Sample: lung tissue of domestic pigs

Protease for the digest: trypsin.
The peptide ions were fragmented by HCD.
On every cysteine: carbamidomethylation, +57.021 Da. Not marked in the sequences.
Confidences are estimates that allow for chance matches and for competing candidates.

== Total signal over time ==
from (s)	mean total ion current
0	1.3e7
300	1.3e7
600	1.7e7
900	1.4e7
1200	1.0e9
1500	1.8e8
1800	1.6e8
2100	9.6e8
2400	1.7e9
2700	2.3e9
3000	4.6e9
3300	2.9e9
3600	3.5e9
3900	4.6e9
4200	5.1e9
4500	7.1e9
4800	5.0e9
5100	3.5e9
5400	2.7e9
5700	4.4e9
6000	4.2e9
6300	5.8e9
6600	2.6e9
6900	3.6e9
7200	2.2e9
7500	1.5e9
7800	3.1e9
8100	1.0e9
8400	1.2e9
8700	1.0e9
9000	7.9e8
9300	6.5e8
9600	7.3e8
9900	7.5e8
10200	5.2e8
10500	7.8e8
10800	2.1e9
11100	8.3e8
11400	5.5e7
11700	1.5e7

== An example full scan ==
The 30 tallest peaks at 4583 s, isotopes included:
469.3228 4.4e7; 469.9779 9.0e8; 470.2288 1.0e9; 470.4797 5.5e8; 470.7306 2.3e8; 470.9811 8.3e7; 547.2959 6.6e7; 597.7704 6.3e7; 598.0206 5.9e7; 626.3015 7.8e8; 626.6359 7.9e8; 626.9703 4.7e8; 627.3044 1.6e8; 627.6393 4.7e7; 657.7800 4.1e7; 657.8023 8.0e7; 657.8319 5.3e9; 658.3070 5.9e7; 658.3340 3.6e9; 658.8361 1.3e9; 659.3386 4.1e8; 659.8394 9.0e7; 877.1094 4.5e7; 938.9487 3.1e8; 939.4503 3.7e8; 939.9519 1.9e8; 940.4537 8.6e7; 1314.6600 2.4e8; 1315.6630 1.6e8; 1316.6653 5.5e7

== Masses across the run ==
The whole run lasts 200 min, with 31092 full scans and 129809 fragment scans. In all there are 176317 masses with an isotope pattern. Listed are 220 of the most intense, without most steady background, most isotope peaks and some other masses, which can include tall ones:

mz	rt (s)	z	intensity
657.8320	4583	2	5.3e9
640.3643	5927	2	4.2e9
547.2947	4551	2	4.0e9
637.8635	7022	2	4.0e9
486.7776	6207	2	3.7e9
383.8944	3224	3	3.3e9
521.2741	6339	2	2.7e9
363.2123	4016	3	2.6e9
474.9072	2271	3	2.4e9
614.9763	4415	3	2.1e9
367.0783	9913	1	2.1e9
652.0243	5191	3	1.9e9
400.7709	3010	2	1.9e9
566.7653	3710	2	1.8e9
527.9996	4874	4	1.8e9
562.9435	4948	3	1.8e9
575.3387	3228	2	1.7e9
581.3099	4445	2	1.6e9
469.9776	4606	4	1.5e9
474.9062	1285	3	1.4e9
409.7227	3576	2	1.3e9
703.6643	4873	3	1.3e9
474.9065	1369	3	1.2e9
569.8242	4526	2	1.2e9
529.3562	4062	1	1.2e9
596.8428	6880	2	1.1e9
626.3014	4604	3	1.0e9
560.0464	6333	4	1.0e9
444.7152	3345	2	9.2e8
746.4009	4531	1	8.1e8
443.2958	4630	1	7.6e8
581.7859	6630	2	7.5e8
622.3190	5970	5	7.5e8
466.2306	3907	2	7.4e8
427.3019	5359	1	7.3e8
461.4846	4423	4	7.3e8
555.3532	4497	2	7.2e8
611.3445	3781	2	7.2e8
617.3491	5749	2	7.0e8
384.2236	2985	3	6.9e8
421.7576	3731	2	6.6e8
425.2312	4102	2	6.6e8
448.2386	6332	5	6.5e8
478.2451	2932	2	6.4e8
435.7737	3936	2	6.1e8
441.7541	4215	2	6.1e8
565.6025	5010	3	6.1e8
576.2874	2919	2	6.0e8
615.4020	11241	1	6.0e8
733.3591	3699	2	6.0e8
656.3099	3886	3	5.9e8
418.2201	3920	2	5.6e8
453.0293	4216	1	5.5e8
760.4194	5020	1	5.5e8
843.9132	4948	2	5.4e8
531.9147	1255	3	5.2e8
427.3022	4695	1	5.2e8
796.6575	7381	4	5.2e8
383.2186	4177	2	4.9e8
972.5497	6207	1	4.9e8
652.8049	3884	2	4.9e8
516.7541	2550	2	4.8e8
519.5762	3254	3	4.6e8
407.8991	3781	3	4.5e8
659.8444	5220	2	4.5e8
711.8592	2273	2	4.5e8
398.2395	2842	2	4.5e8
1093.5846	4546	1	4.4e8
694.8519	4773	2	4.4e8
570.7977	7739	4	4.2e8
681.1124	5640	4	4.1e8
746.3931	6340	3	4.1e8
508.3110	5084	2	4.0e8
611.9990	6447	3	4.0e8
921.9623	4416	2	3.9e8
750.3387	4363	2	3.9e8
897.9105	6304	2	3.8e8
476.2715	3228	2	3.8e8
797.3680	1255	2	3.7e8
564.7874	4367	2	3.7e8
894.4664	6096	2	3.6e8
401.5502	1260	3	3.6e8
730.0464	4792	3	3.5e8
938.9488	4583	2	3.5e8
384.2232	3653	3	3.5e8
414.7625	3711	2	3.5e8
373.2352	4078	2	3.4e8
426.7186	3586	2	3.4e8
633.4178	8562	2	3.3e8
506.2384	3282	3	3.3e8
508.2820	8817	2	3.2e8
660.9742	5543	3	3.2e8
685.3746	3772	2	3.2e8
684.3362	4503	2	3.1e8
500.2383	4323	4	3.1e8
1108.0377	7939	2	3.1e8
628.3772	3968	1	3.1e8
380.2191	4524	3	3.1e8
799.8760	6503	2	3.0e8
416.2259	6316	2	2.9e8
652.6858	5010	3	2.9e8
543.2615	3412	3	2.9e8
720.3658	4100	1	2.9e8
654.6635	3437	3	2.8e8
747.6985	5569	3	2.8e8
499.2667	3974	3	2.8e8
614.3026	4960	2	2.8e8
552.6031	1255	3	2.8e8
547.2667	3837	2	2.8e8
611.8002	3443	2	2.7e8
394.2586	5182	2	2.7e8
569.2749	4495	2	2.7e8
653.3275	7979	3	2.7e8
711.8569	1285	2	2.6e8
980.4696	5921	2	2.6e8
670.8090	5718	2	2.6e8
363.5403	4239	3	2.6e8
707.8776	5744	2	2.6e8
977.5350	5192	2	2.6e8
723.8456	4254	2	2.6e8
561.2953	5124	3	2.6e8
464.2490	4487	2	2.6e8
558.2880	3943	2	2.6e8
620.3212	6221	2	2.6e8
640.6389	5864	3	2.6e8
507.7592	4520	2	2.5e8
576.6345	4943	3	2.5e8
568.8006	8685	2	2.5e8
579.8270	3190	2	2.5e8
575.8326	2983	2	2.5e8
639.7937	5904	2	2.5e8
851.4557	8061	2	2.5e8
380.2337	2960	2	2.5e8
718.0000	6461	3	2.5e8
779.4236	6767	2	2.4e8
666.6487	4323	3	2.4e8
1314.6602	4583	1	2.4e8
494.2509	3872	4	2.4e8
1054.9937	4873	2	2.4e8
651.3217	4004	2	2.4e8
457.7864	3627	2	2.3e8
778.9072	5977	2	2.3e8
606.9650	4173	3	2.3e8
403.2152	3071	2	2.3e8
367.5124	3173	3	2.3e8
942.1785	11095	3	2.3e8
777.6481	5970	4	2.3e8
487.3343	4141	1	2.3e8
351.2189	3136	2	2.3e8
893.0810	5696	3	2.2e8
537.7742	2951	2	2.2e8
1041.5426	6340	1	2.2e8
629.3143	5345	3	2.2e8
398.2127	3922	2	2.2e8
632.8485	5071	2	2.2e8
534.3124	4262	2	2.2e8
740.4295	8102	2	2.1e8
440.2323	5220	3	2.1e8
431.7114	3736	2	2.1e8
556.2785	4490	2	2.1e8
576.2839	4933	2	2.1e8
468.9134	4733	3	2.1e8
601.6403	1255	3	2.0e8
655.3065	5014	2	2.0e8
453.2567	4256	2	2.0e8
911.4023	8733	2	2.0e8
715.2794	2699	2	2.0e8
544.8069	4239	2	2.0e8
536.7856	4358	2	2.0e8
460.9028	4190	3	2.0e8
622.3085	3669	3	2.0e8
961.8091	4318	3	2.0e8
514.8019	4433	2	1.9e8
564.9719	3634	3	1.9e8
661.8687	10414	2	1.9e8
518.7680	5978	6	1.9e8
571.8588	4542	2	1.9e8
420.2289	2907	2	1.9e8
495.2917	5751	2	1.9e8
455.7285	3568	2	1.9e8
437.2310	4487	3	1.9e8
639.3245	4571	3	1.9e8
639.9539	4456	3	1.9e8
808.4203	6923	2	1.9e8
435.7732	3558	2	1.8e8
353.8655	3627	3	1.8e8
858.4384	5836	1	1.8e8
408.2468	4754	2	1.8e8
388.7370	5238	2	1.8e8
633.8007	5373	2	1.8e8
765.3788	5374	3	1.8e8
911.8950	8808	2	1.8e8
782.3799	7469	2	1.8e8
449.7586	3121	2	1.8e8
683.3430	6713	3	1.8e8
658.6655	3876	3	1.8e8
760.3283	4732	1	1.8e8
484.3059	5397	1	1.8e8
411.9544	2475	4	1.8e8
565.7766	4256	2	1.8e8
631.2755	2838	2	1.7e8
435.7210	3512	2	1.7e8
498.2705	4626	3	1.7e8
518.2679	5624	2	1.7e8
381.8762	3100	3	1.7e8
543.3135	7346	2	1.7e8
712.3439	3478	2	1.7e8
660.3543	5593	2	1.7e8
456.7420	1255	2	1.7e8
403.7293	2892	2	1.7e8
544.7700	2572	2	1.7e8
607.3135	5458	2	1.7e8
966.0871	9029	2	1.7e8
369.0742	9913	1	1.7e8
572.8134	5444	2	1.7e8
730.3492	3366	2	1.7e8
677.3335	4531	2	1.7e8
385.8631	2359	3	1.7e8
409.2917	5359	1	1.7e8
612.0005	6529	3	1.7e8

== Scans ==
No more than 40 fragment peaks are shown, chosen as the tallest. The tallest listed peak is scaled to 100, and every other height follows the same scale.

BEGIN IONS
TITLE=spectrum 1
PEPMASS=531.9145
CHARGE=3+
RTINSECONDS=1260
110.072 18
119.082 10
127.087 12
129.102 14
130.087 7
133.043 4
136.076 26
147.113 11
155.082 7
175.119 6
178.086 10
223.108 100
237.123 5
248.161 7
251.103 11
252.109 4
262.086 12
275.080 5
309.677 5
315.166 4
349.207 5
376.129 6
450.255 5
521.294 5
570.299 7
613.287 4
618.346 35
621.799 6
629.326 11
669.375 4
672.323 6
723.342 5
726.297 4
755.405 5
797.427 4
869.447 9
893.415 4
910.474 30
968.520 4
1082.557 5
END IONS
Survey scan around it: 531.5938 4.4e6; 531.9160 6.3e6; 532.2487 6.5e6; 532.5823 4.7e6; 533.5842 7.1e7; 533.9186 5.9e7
Possible identities:
* SYTCNVNHPATTTK (prob. 99%)
Peak annotations: immonium H (110.07); y1-H2O (129.10); y1-NH3 (130.09); immonium C(cam) (133.04); immonium Y (136.08); y1 (147.11); a2 (223.11); y2 (248.16); b2 (251.10); int(NH) (252.11); int(TC) (262.09); int(CN) (275.08); y6++ (309.68); y3 (349.21); int(TCN) (376.13); y4 (450.26); y5 (521.29); y11-NH3++ (613.29); y6 (618.35); y11++ (621.80); y12++ (672.32); y7 (755.41); y8 (869.45); y9 (968.52); y10 (1082.56)

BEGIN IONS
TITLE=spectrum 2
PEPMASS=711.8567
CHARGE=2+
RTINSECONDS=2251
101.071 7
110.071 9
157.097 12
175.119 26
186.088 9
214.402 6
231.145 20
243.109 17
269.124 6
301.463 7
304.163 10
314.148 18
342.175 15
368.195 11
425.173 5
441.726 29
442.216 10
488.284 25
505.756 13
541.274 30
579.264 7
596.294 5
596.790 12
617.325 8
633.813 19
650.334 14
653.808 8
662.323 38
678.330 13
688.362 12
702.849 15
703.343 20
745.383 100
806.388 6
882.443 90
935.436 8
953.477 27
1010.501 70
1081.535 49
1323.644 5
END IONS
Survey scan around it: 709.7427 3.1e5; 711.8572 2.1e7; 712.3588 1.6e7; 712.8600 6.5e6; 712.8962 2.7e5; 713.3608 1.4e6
Possible identities:
* VGGQAGAHGAEALER (prob. 99%)
Peak annotations: immonium Q (101.07); immonium H (110.07); b2 (157.10); y1 (175.12); int(GQ) (186.09); int(GGQ) (243.11); y2 (304.16); int(GGQA) (314.15); b4 (342.18); y8++ (441.73); y4 (488.28); y10++ (505.76); b7 (541.27); y12-H2O++ (596.29); y12-NH3++ (596.79); y5 (617.33); y13++ (633.81); a8 (650.33); y14-NH3++ (653.81); y14++ (662.32); b8 (678.33); y6 (688.36); p-H2O++ (702.85); p-NH3++ (703.34); y7 (745.38); b10 (806.39); y8 (882.44); b11 (935.44); y9 (953.48); y10 (1010.50); y11 (1081.54); y14 (1323.64)

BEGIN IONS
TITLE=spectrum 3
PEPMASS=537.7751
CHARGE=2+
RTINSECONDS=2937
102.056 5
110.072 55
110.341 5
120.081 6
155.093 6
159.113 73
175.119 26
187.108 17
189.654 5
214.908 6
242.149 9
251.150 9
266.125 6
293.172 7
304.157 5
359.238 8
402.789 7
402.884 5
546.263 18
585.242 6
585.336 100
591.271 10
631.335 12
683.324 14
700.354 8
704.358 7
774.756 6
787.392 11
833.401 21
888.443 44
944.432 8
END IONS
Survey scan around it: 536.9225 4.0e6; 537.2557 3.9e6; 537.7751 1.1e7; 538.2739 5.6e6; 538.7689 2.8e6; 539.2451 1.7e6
Possible identities:
* SVTSDPELAR (prob. 99%)
Peak annotations: immonium E (102.06); a2 (159.11); y1 (175.12); b2 (187.11); y5++ (293.17); y3 (359.24); y5 (585.34); y7 (787.39); y8 (888.44)

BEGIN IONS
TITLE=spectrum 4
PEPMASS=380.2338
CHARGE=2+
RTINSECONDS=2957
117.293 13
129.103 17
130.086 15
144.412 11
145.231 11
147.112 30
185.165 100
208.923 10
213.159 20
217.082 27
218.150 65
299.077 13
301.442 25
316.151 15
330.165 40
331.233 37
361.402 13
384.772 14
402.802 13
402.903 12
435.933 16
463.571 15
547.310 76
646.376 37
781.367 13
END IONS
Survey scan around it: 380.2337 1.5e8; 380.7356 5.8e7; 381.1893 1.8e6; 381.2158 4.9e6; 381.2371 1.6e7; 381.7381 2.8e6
Possible identities:
* IVTDLAK (prob. 95%)
Peak annotations: y1-H2O (129.10); y1-NH3 (130.09); y1 (147.11); a2 (185.17); b2 (213.16); int(TD) (217.08); y2 (218.15); int(VTD) (316.15); int(TDL) (330.17); y3 (331.23); y5 (547.31); y6 (646.38)

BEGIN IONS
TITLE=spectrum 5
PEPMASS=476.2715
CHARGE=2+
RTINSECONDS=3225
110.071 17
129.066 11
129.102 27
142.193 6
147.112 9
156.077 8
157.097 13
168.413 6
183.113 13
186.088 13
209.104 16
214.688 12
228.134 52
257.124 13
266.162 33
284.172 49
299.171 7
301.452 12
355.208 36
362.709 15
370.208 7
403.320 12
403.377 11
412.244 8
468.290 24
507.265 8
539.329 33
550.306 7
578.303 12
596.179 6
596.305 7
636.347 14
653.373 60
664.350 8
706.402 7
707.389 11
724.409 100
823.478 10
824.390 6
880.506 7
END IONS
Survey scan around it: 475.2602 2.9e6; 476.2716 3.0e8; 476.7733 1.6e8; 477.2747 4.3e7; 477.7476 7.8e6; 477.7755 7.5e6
Possible identities:
* AGVANALAHK (prob. 99%)
Peak annotations: immonium H (110.07); b2 (129.07); y1-H2O (129.10); y1 (147.11); int(GV) (157.10); int(AN) (186.09); int(AH) (209.10); b3 (228.13); int(ANA) (257.12); y2-H2O (266.16); y2 (284.17); b4 (299.17); y3 (355.21); y7++ (362.71); int(ANAL) (370.21); y8++ (412.24); y4 (468.29); y5 (539.33); y6-NH3 (636.35); y6 (653.37); y7-NH3 (707.39); y7 (724.41); y8 (823.48); y9 (880.51)

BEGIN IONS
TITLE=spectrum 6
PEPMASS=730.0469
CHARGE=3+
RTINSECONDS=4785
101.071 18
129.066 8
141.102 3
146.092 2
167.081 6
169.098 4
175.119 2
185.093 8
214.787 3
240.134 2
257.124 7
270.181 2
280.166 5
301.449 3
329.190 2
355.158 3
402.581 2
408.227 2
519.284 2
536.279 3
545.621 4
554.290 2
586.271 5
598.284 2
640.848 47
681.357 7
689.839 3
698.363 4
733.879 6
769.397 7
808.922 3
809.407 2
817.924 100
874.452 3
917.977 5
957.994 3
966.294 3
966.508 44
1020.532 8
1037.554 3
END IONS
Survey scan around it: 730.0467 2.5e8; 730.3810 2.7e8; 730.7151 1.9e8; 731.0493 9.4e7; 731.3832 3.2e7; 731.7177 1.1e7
Possible identities:
* GAQPSIPAADGSVPVVRPCPGR (prob. 99%)
Peak annotations: a2 (101.07); b2 (129.07); int(PA-CO) (141.10); int(PS-H2O) (167.08); int(PA) (169.10); y1 (175.12); int(PS) (185.09); int(PAA) (240.13); b3 (257.12); y3 (329.19); int(PAAD) (355.16); y9++ (519.28); b6-H2O (536.28); b6 (554.29); y5 (586.27); y12++ (640.85); y13-NH3++ (689.84); y13++ (698.36); y14++ (733.88); y15++ (769.40); y16-H2O++ (808.92); y16-NH3++ (809.41); y16++ (817.92); y17++ (874.45); y18++ (917.98); y19-NH3++ (957.99); y19++ (966.51); y9-NH3 (1020.53); y9 (1037.55)

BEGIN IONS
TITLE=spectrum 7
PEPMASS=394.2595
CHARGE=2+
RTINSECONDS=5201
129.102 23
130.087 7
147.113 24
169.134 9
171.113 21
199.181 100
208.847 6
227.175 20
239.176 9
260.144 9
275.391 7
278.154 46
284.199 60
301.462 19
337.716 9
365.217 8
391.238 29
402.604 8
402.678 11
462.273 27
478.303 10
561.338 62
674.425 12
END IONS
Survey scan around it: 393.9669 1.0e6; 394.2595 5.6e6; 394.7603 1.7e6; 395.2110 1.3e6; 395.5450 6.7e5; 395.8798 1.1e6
Possible identities:
* LIVALMK (prob. 98%)
Peak annotations: y1-H2O (129.10); y1-NH3 (130.09); y1 (147.11); int(VA) (171.11); a2 (199.18); b2 (227.18); y2-H2O (260.14); y2 (278.15); int(IVA) (284.20); y6++ (337.72); y3 (391.24); y4 (462.27); y5 (561.34); y6 (674.43)

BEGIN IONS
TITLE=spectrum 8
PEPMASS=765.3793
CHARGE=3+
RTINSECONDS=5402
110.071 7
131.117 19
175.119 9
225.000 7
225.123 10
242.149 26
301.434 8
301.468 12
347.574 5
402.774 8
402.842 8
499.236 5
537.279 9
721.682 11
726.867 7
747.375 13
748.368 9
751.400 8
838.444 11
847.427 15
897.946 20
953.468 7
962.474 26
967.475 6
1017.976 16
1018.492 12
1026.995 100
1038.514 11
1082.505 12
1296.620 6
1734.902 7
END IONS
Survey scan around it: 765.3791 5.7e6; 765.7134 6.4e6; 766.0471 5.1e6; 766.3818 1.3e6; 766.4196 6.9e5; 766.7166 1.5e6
Possible identities:
* LQEETLQREEAESTLQSFR (prob. 99%)
Peak annotations: y1 (175.12); b2-NH3 (225.12); b2 (242.15); y4 (537.28); y12++ (726.87); y6 (751.40); y7 (838.44); y14++ (847.43); y15++ (897.95); y16-H2O++ (953.47); y16++ (962.47); y8 (967.48); y17-H2O++ (1017.98); y17-NH3++ (1018.49); y17++ (1027.00); y9 (1038.51); y18-NH3++ (1082.51); y11 (1296.62)

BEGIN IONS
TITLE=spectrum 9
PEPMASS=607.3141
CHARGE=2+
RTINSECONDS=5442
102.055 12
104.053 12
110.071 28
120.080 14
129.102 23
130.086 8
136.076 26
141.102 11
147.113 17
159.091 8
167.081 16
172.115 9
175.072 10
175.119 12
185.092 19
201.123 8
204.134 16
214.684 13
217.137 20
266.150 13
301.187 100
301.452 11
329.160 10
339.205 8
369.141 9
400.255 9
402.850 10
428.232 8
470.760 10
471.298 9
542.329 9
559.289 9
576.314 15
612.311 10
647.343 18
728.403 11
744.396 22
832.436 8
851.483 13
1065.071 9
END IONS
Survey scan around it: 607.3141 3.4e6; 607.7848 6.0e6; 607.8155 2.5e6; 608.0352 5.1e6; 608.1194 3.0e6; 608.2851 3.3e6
Possible identities:
* DSPSVWAAVPGK (prob. 99%)
Peak annotations: y1-H2O (129.10); y1-NH3 (130.09); y1 (147.11); immonium W (159.09); a2 (175.07); y2 (204.13); y3 (301.19); int(WAA) (329.16); int(AAVP) (339.21); b4-H2O (369.14); y4 (400.26); int(VWAA) (428.23); y6 (542.33); int(PSVWAA) (612.31); y7 (728.40)

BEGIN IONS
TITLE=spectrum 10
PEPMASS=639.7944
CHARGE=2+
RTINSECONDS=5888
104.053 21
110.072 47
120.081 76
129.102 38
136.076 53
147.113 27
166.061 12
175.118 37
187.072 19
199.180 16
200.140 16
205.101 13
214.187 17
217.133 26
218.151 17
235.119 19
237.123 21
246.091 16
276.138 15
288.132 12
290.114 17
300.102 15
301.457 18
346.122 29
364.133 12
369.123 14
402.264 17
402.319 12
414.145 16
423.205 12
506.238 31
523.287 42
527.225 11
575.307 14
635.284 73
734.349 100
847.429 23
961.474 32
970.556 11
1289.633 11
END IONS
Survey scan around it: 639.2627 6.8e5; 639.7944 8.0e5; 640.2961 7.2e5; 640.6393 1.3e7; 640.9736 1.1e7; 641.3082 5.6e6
Possible identities:
* EGMNIVEAMER (prob. 99%)
Peak annotations: immonium M (104.05); y1 (175.12); b2 (187.07); a3 (290.11); b3-H2O (300.10); b4-H2O (414.15); y4 (506.24); b5-H2O (527.23); y5 (635.28); y6 (734.35); y7 (847.43); y8 (961.47)

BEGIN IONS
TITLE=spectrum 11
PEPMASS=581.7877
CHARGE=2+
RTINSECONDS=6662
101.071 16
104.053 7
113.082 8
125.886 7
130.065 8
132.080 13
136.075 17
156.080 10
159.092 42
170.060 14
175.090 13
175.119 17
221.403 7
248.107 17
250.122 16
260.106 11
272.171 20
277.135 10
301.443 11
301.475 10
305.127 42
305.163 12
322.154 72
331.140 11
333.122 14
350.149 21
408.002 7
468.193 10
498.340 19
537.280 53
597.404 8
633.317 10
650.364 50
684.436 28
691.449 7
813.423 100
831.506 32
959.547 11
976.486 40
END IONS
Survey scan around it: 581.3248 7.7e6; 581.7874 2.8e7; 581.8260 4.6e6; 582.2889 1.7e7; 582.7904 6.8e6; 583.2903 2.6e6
Possible identities:
* WYYIGSAFR (prob. 99%)
Peak annotations: immonium Y (136.08); immonium W (159.09); y1 (175.12); y2-NH3 (305.16); a2 (322.15); b2 (350.15); y5 (537.28); y6 (650.36); y7 (813.42); y8 (976.49)

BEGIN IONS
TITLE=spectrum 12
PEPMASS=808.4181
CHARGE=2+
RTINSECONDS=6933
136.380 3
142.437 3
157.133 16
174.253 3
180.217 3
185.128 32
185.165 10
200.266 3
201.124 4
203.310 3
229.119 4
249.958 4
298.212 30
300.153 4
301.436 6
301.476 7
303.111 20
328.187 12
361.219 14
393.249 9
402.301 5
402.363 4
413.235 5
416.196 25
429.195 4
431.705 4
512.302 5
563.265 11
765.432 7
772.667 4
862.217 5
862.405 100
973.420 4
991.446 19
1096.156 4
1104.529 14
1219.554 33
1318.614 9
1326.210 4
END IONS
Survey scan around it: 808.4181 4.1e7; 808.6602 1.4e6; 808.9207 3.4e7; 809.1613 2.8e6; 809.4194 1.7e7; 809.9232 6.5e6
Possible identities:
* AILVDLEPGTMDSVR (prob. 99%)
Peak annotations: a2 (157.13); b2 (185.13); int(DL-CO) (201.12); int(DL) (229.12); b3 (298.21); int(LVD) (328.19); y3 (361.22); y8++ (431.71); b5 (512.30); y8 (862.41); y9-H2O (973.42); y9 (991.45); y10 (1104.53); y11 (1219.55); y12 (1318.61)

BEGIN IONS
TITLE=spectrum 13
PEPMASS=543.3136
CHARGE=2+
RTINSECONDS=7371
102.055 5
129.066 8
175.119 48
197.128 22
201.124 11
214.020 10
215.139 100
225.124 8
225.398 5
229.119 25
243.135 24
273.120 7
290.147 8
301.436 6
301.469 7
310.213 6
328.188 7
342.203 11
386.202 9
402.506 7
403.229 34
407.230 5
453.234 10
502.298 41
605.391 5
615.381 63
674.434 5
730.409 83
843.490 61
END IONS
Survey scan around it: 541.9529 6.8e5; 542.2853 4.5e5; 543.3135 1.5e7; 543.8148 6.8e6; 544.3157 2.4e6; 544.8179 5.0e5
Possible identities:
* EIIDLVLDR (prob. 50%)
* ELIDLVLDR (prob. 50%)
Peak annotations for the first candidate: a1 (102.06); y1 (175.12); int(ID-CO) (201.12); a2 (215.14); b2-H2O (225.12); int(ID) (229.12); b2 (243.14); y2-NH3 (273.12); y2 (290.15); int(DLV) (328.19); int(IID) (342.20); y3-NH3 (386.20); y3 (403.23); b4-H2O (453.23); y4 (502.30); y5 (615.38); y6 (730.41); y7 (843.49)

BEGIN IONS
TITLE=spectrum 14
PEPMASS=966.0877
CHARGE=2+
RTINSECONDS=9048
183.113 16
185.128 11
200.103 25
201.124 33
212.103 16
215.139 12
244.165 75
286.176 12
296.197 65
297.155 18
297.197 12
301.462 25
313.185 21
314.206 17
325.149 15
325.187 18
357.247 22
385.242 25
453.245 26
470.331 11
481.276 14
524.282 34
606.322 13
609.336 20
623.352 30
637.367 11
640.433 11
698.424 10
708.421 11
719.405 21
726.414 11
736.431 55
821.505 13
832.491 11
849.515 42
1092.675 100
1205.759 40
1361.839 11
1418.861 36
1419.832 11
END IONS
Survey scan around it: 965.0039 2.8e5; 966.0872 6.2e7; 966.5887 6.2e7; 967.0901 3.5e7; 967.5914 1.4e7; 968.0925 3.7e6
Possible identities:
* VTIAQGGVLPNIQAVLLPK (prob. 99%)
Peak annotations: b2-H2O (183.11); int(IA) (185.13); int(AQ) (200.10); b2 (201.12); int(PN) (212.10); int(TI) (215.14); y2 (244.17); int(TIA) (286.18); b3-H2O (296.20); int(IAQ) (313.19); b3 (314.21); int(LPN) (325.19); y3 (357.25); b4 (385.24); int(PNIQ) (453.25); y4 (470.33); int(PNIQA) (524.28); b7-H2O (609.34); int(PNIQAV) (623.35); y6 (640.43); b8 (726.41); y10 (1092.68); y11 (1205.76); y13 (1361.84); y14 (1418.86)

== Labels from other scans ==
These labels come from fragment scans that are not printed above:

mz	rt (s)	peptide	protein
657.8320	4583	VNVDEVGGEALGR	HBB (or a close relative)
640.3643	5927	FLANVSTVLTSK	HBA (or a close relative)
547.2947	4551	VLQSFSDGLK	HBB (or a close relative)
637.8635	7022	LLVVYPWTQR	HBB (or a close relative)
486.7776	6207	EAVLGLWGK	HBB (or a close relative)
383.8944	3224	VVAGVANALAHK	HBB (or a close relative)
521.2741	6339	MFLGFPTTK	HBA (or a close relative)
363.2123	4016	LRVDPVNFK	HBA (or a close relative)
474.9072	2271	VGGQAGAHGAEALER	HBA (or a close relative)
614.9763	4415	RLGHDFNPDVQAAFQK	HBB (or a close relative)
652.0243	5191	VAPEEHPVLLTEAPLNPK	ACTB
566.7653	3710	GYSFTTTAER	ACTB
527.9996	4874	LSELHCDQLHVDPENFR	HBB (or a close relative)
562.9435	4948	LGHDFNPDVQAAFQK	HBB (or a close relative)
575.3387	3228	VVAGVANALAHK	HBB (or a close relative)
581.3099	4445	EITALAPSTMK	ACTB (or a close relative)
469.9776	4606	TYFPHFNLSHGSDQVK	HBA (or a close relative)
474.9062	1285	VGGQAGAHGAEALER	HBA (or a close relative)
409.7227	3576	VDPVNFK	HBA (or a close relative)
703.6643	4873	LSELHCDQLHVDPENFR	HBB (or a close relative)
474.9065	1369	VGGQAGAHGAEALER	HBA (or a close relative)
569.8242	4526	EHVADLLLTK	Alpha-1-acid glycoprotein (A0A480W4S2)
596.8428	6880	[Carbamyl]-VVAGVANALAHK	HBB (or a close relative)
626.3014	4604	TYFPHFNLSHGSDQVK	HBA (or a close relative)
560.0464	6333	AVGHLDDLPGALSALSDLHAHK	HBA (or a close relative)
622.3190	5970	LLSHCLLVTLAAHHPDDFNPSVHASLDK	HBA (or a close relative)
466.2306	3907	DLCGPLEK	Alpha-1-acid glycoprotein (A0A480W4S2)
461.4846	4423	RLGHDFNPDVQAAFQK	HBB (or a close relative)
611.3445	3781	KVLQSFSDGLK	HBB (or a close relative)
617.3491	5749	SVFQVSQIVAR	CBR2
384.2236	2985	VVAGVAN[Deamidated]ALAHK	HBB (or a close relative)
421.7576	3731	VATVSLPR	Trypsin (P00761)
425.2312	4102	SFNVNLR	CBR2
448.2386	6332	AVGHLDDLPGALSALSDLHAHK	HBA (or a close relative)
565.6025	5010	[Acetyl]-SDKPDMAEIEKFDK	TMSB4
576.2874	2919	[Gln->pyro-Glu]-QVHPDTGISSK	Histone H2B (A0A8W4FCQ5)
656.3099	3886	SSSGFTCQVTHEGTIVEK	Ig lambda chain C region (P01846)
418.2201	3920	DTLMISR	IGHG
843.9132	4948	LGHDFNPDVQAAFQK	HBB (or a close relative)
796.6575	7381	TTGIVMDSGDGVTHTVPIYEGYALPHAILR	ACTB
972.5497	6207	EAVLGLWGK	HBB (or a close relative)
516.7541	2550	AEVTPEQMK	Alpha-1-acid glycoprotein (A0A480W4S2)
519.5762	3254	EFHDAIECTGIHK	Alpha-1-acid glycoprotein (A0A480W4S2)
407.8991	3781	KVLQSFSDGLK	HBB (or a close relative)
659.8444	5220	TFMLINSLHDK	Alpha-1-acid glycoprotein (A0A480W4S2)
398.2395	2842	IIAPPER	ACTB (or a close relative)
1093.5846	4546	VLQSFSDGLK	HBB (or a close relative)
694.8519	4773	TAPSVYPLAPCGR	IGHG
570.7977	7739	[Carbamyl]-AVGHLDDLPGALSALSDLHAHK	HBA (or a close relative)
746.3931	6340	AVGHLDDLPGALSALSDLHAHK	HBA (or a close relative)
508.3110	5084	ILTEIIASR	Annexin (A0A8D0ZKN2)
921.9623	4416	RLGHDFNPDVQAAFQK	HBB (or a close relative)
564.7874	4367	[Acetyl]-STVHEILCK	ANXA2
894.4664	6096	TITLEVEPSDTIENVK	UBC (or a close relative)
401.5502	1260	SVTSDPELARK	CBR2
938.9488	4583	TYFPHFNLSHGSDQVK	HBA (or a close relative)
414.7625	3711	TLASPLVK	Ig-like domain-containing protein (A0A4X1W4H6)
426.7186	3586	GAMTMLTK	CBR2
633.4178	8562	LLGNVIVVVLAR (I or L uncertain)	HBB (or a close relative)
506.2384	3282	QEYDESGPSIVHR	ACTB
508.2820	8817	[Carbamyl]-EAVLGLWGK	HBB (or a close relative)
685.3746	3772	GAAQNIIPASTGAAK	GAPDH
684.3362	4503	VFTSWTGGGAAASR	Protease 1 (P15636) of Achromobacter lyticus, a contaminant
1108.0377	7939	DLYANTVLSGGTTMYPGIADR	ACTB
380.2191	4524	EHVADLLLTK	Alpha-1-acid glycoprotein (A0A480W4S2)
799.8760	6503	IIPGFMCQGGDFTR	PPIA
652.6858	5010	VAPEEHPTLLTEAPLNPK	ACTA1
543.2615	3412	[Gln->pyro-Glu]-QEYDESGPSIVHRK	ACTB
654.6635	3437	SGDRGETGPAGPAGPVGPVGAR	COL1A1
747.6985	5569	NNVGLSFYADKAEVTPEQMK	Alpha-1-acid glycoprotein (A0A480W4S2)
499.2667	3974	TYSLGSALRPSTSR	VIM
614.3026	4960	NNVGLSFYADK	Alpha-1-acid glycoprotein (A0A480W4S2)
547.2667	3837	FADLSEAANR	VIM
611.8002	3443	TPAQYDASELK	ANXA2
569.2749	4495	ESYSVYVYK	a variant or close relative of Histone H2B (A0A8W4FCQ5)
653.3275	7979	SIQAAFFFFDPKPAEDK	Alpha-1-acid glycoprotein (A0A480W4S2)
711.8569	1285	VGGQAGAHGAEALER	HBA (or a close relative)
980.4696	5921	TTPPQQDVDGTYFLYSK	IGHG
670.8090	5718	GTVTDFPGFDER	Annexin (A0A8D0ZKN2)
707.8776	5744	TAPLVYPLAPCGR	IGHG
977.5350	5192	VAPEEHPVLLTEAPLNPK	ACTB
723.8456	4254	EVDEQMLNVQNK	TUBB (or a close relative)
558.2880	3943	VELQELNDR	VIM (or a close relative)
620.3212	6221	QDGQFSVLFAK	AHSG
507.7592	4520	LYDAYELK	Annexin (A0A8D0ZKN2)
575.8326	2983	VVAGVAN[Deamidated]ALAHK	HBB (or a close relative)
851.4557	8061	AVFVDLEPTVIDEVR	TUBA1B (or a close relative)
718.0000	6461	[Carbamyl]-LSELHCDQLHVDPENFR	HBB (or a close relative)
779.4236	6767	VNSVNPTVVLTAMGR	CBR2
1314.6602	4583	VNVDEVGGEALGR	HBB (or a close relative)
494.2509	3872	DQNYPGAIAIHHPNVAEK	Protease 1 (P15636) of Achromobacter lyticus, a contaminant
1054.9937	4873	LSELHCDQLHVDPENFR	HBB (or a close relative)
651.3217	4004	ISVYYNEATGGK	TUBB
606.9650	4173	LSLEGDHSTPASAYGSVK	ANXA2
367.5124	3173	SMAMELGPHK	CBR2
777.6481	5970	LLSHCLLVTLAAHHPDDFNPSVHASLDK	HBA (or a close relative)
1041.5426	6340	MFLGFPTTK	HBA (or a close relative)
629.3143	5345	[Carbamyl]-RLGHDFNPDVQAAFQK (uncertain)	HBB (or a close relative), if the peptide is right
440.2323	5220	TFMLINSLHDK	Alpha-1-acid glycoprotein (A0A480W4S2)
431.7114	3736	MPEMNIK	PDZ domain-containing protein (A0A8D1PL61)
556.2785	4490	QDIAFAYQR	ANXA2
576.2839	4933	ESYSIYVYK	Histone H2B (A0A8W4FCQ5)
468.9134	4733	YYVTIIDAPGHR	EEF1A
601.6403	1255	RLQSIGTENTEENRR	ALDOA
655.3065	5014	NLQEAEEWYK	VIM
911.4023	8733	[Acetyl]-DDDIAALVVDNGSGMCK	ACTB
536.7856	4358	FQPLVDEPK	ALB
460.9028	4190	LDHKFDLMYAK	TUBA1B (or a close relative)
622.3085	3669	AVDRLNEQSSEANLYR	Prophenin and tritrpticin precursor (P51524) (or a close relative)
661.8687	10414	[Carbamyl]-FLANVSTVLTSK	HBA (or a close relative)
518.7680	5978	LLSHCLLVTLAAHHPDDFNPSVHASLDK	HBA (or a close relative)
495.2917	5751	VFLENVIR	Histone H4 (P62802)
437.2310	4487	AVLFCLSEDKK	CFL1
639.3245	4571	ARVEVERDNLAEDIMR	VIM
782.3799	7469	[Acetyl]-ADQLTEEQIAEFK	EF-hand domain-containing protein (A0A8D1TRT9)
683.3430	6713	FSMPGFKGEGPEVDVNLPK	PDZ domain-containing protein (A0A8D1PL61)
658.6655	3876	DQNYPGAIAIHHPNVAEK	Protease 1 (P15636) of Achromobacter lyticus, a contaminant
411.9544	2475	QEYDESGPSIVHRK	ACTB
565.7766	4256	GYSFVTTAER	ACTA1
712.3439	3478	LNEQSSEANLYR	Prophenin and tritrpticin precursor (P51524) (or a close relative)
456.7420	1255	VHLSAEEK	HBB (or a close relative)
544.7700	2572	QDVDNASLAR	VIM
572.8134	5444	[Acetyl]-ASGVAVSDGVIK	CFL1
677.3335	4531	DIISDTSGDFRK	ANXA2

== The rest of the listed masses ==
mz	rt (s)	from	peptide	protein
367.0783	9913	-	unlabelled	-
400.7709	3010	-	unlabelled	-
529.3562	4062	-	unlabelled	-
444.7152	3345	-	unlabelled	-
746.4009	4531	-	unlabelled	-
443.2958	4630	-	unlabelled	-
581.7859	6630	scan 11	WYYIGSAFR	Alpha-1-acid glycoprotein (A0A480W4S2)
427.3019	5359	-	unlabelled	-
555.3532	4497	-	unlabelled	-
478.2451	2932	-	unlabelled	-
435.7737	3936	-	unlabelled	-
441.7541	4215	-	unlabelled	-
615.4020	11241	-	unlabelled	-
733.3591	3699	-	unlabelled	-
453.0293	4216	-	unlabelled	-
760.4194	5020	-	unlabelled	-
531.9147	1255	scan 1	SYTCNVNHPATTTK	IGHG
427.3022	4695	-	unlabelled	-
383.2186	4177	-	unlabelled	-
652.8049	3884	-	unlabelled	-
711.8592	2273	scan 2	VGGQAGAHGAEALER	HBA (or a close relative)
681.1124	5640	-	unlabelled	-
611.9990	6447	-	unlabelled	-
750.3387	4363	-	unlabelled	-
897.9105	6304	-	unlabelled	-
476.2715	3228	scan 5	AGVANALAHK	HBB (or a close relative)
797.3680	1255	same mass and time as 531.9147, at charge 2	SYTCNVNHPATTTK	IGHG
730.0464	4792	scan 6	GAQPSIPAADGSVPVVRPCPGR	AHSG
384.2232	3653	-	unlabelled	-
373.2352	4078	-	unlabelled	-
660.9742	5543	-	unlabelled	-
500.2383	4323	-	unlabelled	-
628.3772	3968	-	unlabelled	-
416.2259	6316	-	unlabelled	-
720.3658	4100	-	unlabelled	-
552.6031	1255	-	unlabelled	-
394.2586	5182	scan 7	LIVALMK	Annexin (A0A8D0ZKN2)
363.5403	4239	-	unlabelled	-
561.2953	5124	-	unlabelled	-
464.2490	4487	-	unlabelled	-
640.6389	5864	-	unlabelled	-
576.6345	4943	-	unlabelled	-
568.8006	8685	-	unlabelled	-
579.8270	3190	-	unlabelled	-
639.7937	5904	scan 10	EGMNIVEAMER	PPIA
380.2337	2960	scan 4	IVTDLAK	ALB
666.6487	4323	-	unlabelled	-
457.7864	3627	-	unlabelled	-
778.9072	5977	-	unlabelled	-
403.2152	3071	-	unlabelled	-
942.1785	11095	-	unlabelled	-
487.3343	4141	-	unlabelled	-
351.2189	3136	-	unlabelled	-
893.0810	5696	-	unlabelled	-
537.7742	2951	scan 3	SVTSDPELAR	CBR2
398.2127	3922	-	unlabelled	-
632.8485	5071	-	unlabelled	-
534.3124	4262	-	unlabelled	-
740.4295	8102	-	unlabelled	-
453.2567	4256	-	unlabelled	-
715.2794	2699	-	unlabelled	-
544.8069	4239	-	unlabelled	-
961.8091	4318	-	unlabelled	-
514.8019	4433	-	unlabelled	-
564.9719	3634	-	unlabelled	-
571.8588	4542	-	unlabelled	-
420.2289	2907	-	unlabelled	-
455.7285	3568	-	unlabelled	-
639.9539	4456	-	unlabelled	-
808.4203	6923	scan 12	AILVDLEPGTMDSVR	TUBB (or a close relative)
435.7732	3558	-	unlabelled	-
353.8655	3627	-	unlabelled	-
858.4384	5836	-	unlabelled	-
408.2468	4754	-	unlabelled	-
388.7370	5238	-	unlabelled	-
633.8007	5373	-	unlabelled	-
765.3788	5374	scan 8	LQEETLQREEAESTLQSFR	VIM
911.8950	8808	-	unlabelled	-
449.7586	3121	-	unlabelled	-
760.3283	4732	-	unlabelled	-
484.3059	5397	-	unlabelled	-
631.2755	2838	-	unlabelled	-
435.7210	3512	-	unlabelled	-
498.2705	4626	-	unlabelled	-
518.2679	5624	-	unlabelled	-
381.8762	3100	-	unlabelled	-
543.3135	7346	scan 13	EIIDLVLDR (I or L uncertain)	TUBA1B (or a close relative)
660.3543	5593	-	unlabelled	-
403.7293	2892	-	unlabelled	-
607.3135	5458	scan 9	DSPSVWAAVPGK	PFN1
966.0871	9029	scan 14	VTIAQGGVLPNIQAVLLPK	Histone H2A (A0A8D0Z2X7)
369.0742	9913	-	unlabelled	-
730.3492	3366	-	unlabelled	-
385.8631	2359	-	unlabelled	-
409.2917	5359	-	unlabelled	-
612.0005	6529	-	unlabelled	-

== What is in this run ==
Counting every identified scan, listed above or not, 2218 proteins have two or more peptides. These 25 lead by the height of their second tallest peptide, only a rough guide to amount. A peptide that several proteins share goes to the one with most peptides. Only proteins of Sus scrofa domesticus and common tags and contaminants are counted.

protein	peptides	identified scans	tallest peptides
Hemoglobin subunit beta (HBB, P02067)	36	360	5.3e9 4.0e9 4.0e9
Hemoglobin subunit alpha (HBA, P01965)	49	659	4.2e9 2.7e9 2.6e9
Actin, cytoplasmic 1 (ACTB, Q6QAQ1)	52	385	2.2e9 1.9e9 1.8e9
Alpha-1-acid glycoprotein (A0A480W4S2)	22	107	1.2e9 7.5e8 7.4e8
Carbonyl reductase [NADPH] 2 (CBR2, Q29529)	23	67	7.0e8 6.6e8 3.6e8
Histone H2B (A0A8W4FCQ5)	17	39	1.5e9 6.0e8 2.7e8
Ig lambda chain C region (P01846)	7	45	1.0e9 5.9e8 7.7e7
Histone H2A (A0A8D0Z2X7)	15	26	7.0e8 5.8e8 1.7e8
IgG heavy chain (IGHG, L8B0W0)	36	89	1.0e9 5.6e8 5.2e8
Polyubiquitin-C (UBC, P0CG68) (or a close relative)	7	31	3.8e8 3.6e8 2.8e8
Glyceraldehyde-3-phosphate dehydrogenase (GAPDH, P00355)	16	41	3.2e8 3.1e8 9.5e7
Vimentin (VIM, P02543)	42	95	2.8e8 2.8e8 2.7e8
Annexin (A0A8D0ZKN2)	31	74	4.0e8 2.7e8 2.6e8
Annexin A2 (ANXA2, P19620)	29	61	3.7e8 2.7e8 2.3e8
Tubulin beta chain (TUBB, Q767L7)	39	137	2.6e8 2.6e8 2.4e8
Alpha-2-HS-glycoprotein (AHSG, P29700)	16	59	3.5e8 2.6e8 1.6e8
Peptidyl-prolyl cis-trans isomerase A (PPIA, P62936)	12	34	3.0e8 2.5e8 1.4e8
Protease 1 (P15636, Achromobacter lyticus), a common contaminant	12	22	3.1e8 2.4e8 1.0e7
Thymosin beta-4 (TMSB4, Q95274)	4	9	6.1e8 2.3e8 5.4e6
Albumin (ALB, P08835)	33	84	2.5e8 2.2e8 2.0e8
Tubulin alpha-1B chain (TUBA1B, Q2XVP4)	27	68	2.5e8 2.2e8 2.0e8
Elongation factor 1-alpha (EEF1A, Q0PY11)	19	69	5.4e8 2.1e8 1.5e8
PDZ domain-containing protein (A0A8D1PL61)	170	216	2.1e8 1.8e8 1.5e8
IgG heavy chain (IGHG, L8B180)	13	25	4.4e8 1.8e8 1.6e8
Actin, alpha skeletal muscle (ACTA1, P68137)	10	23	2.9e8 1.8e8 4.3e7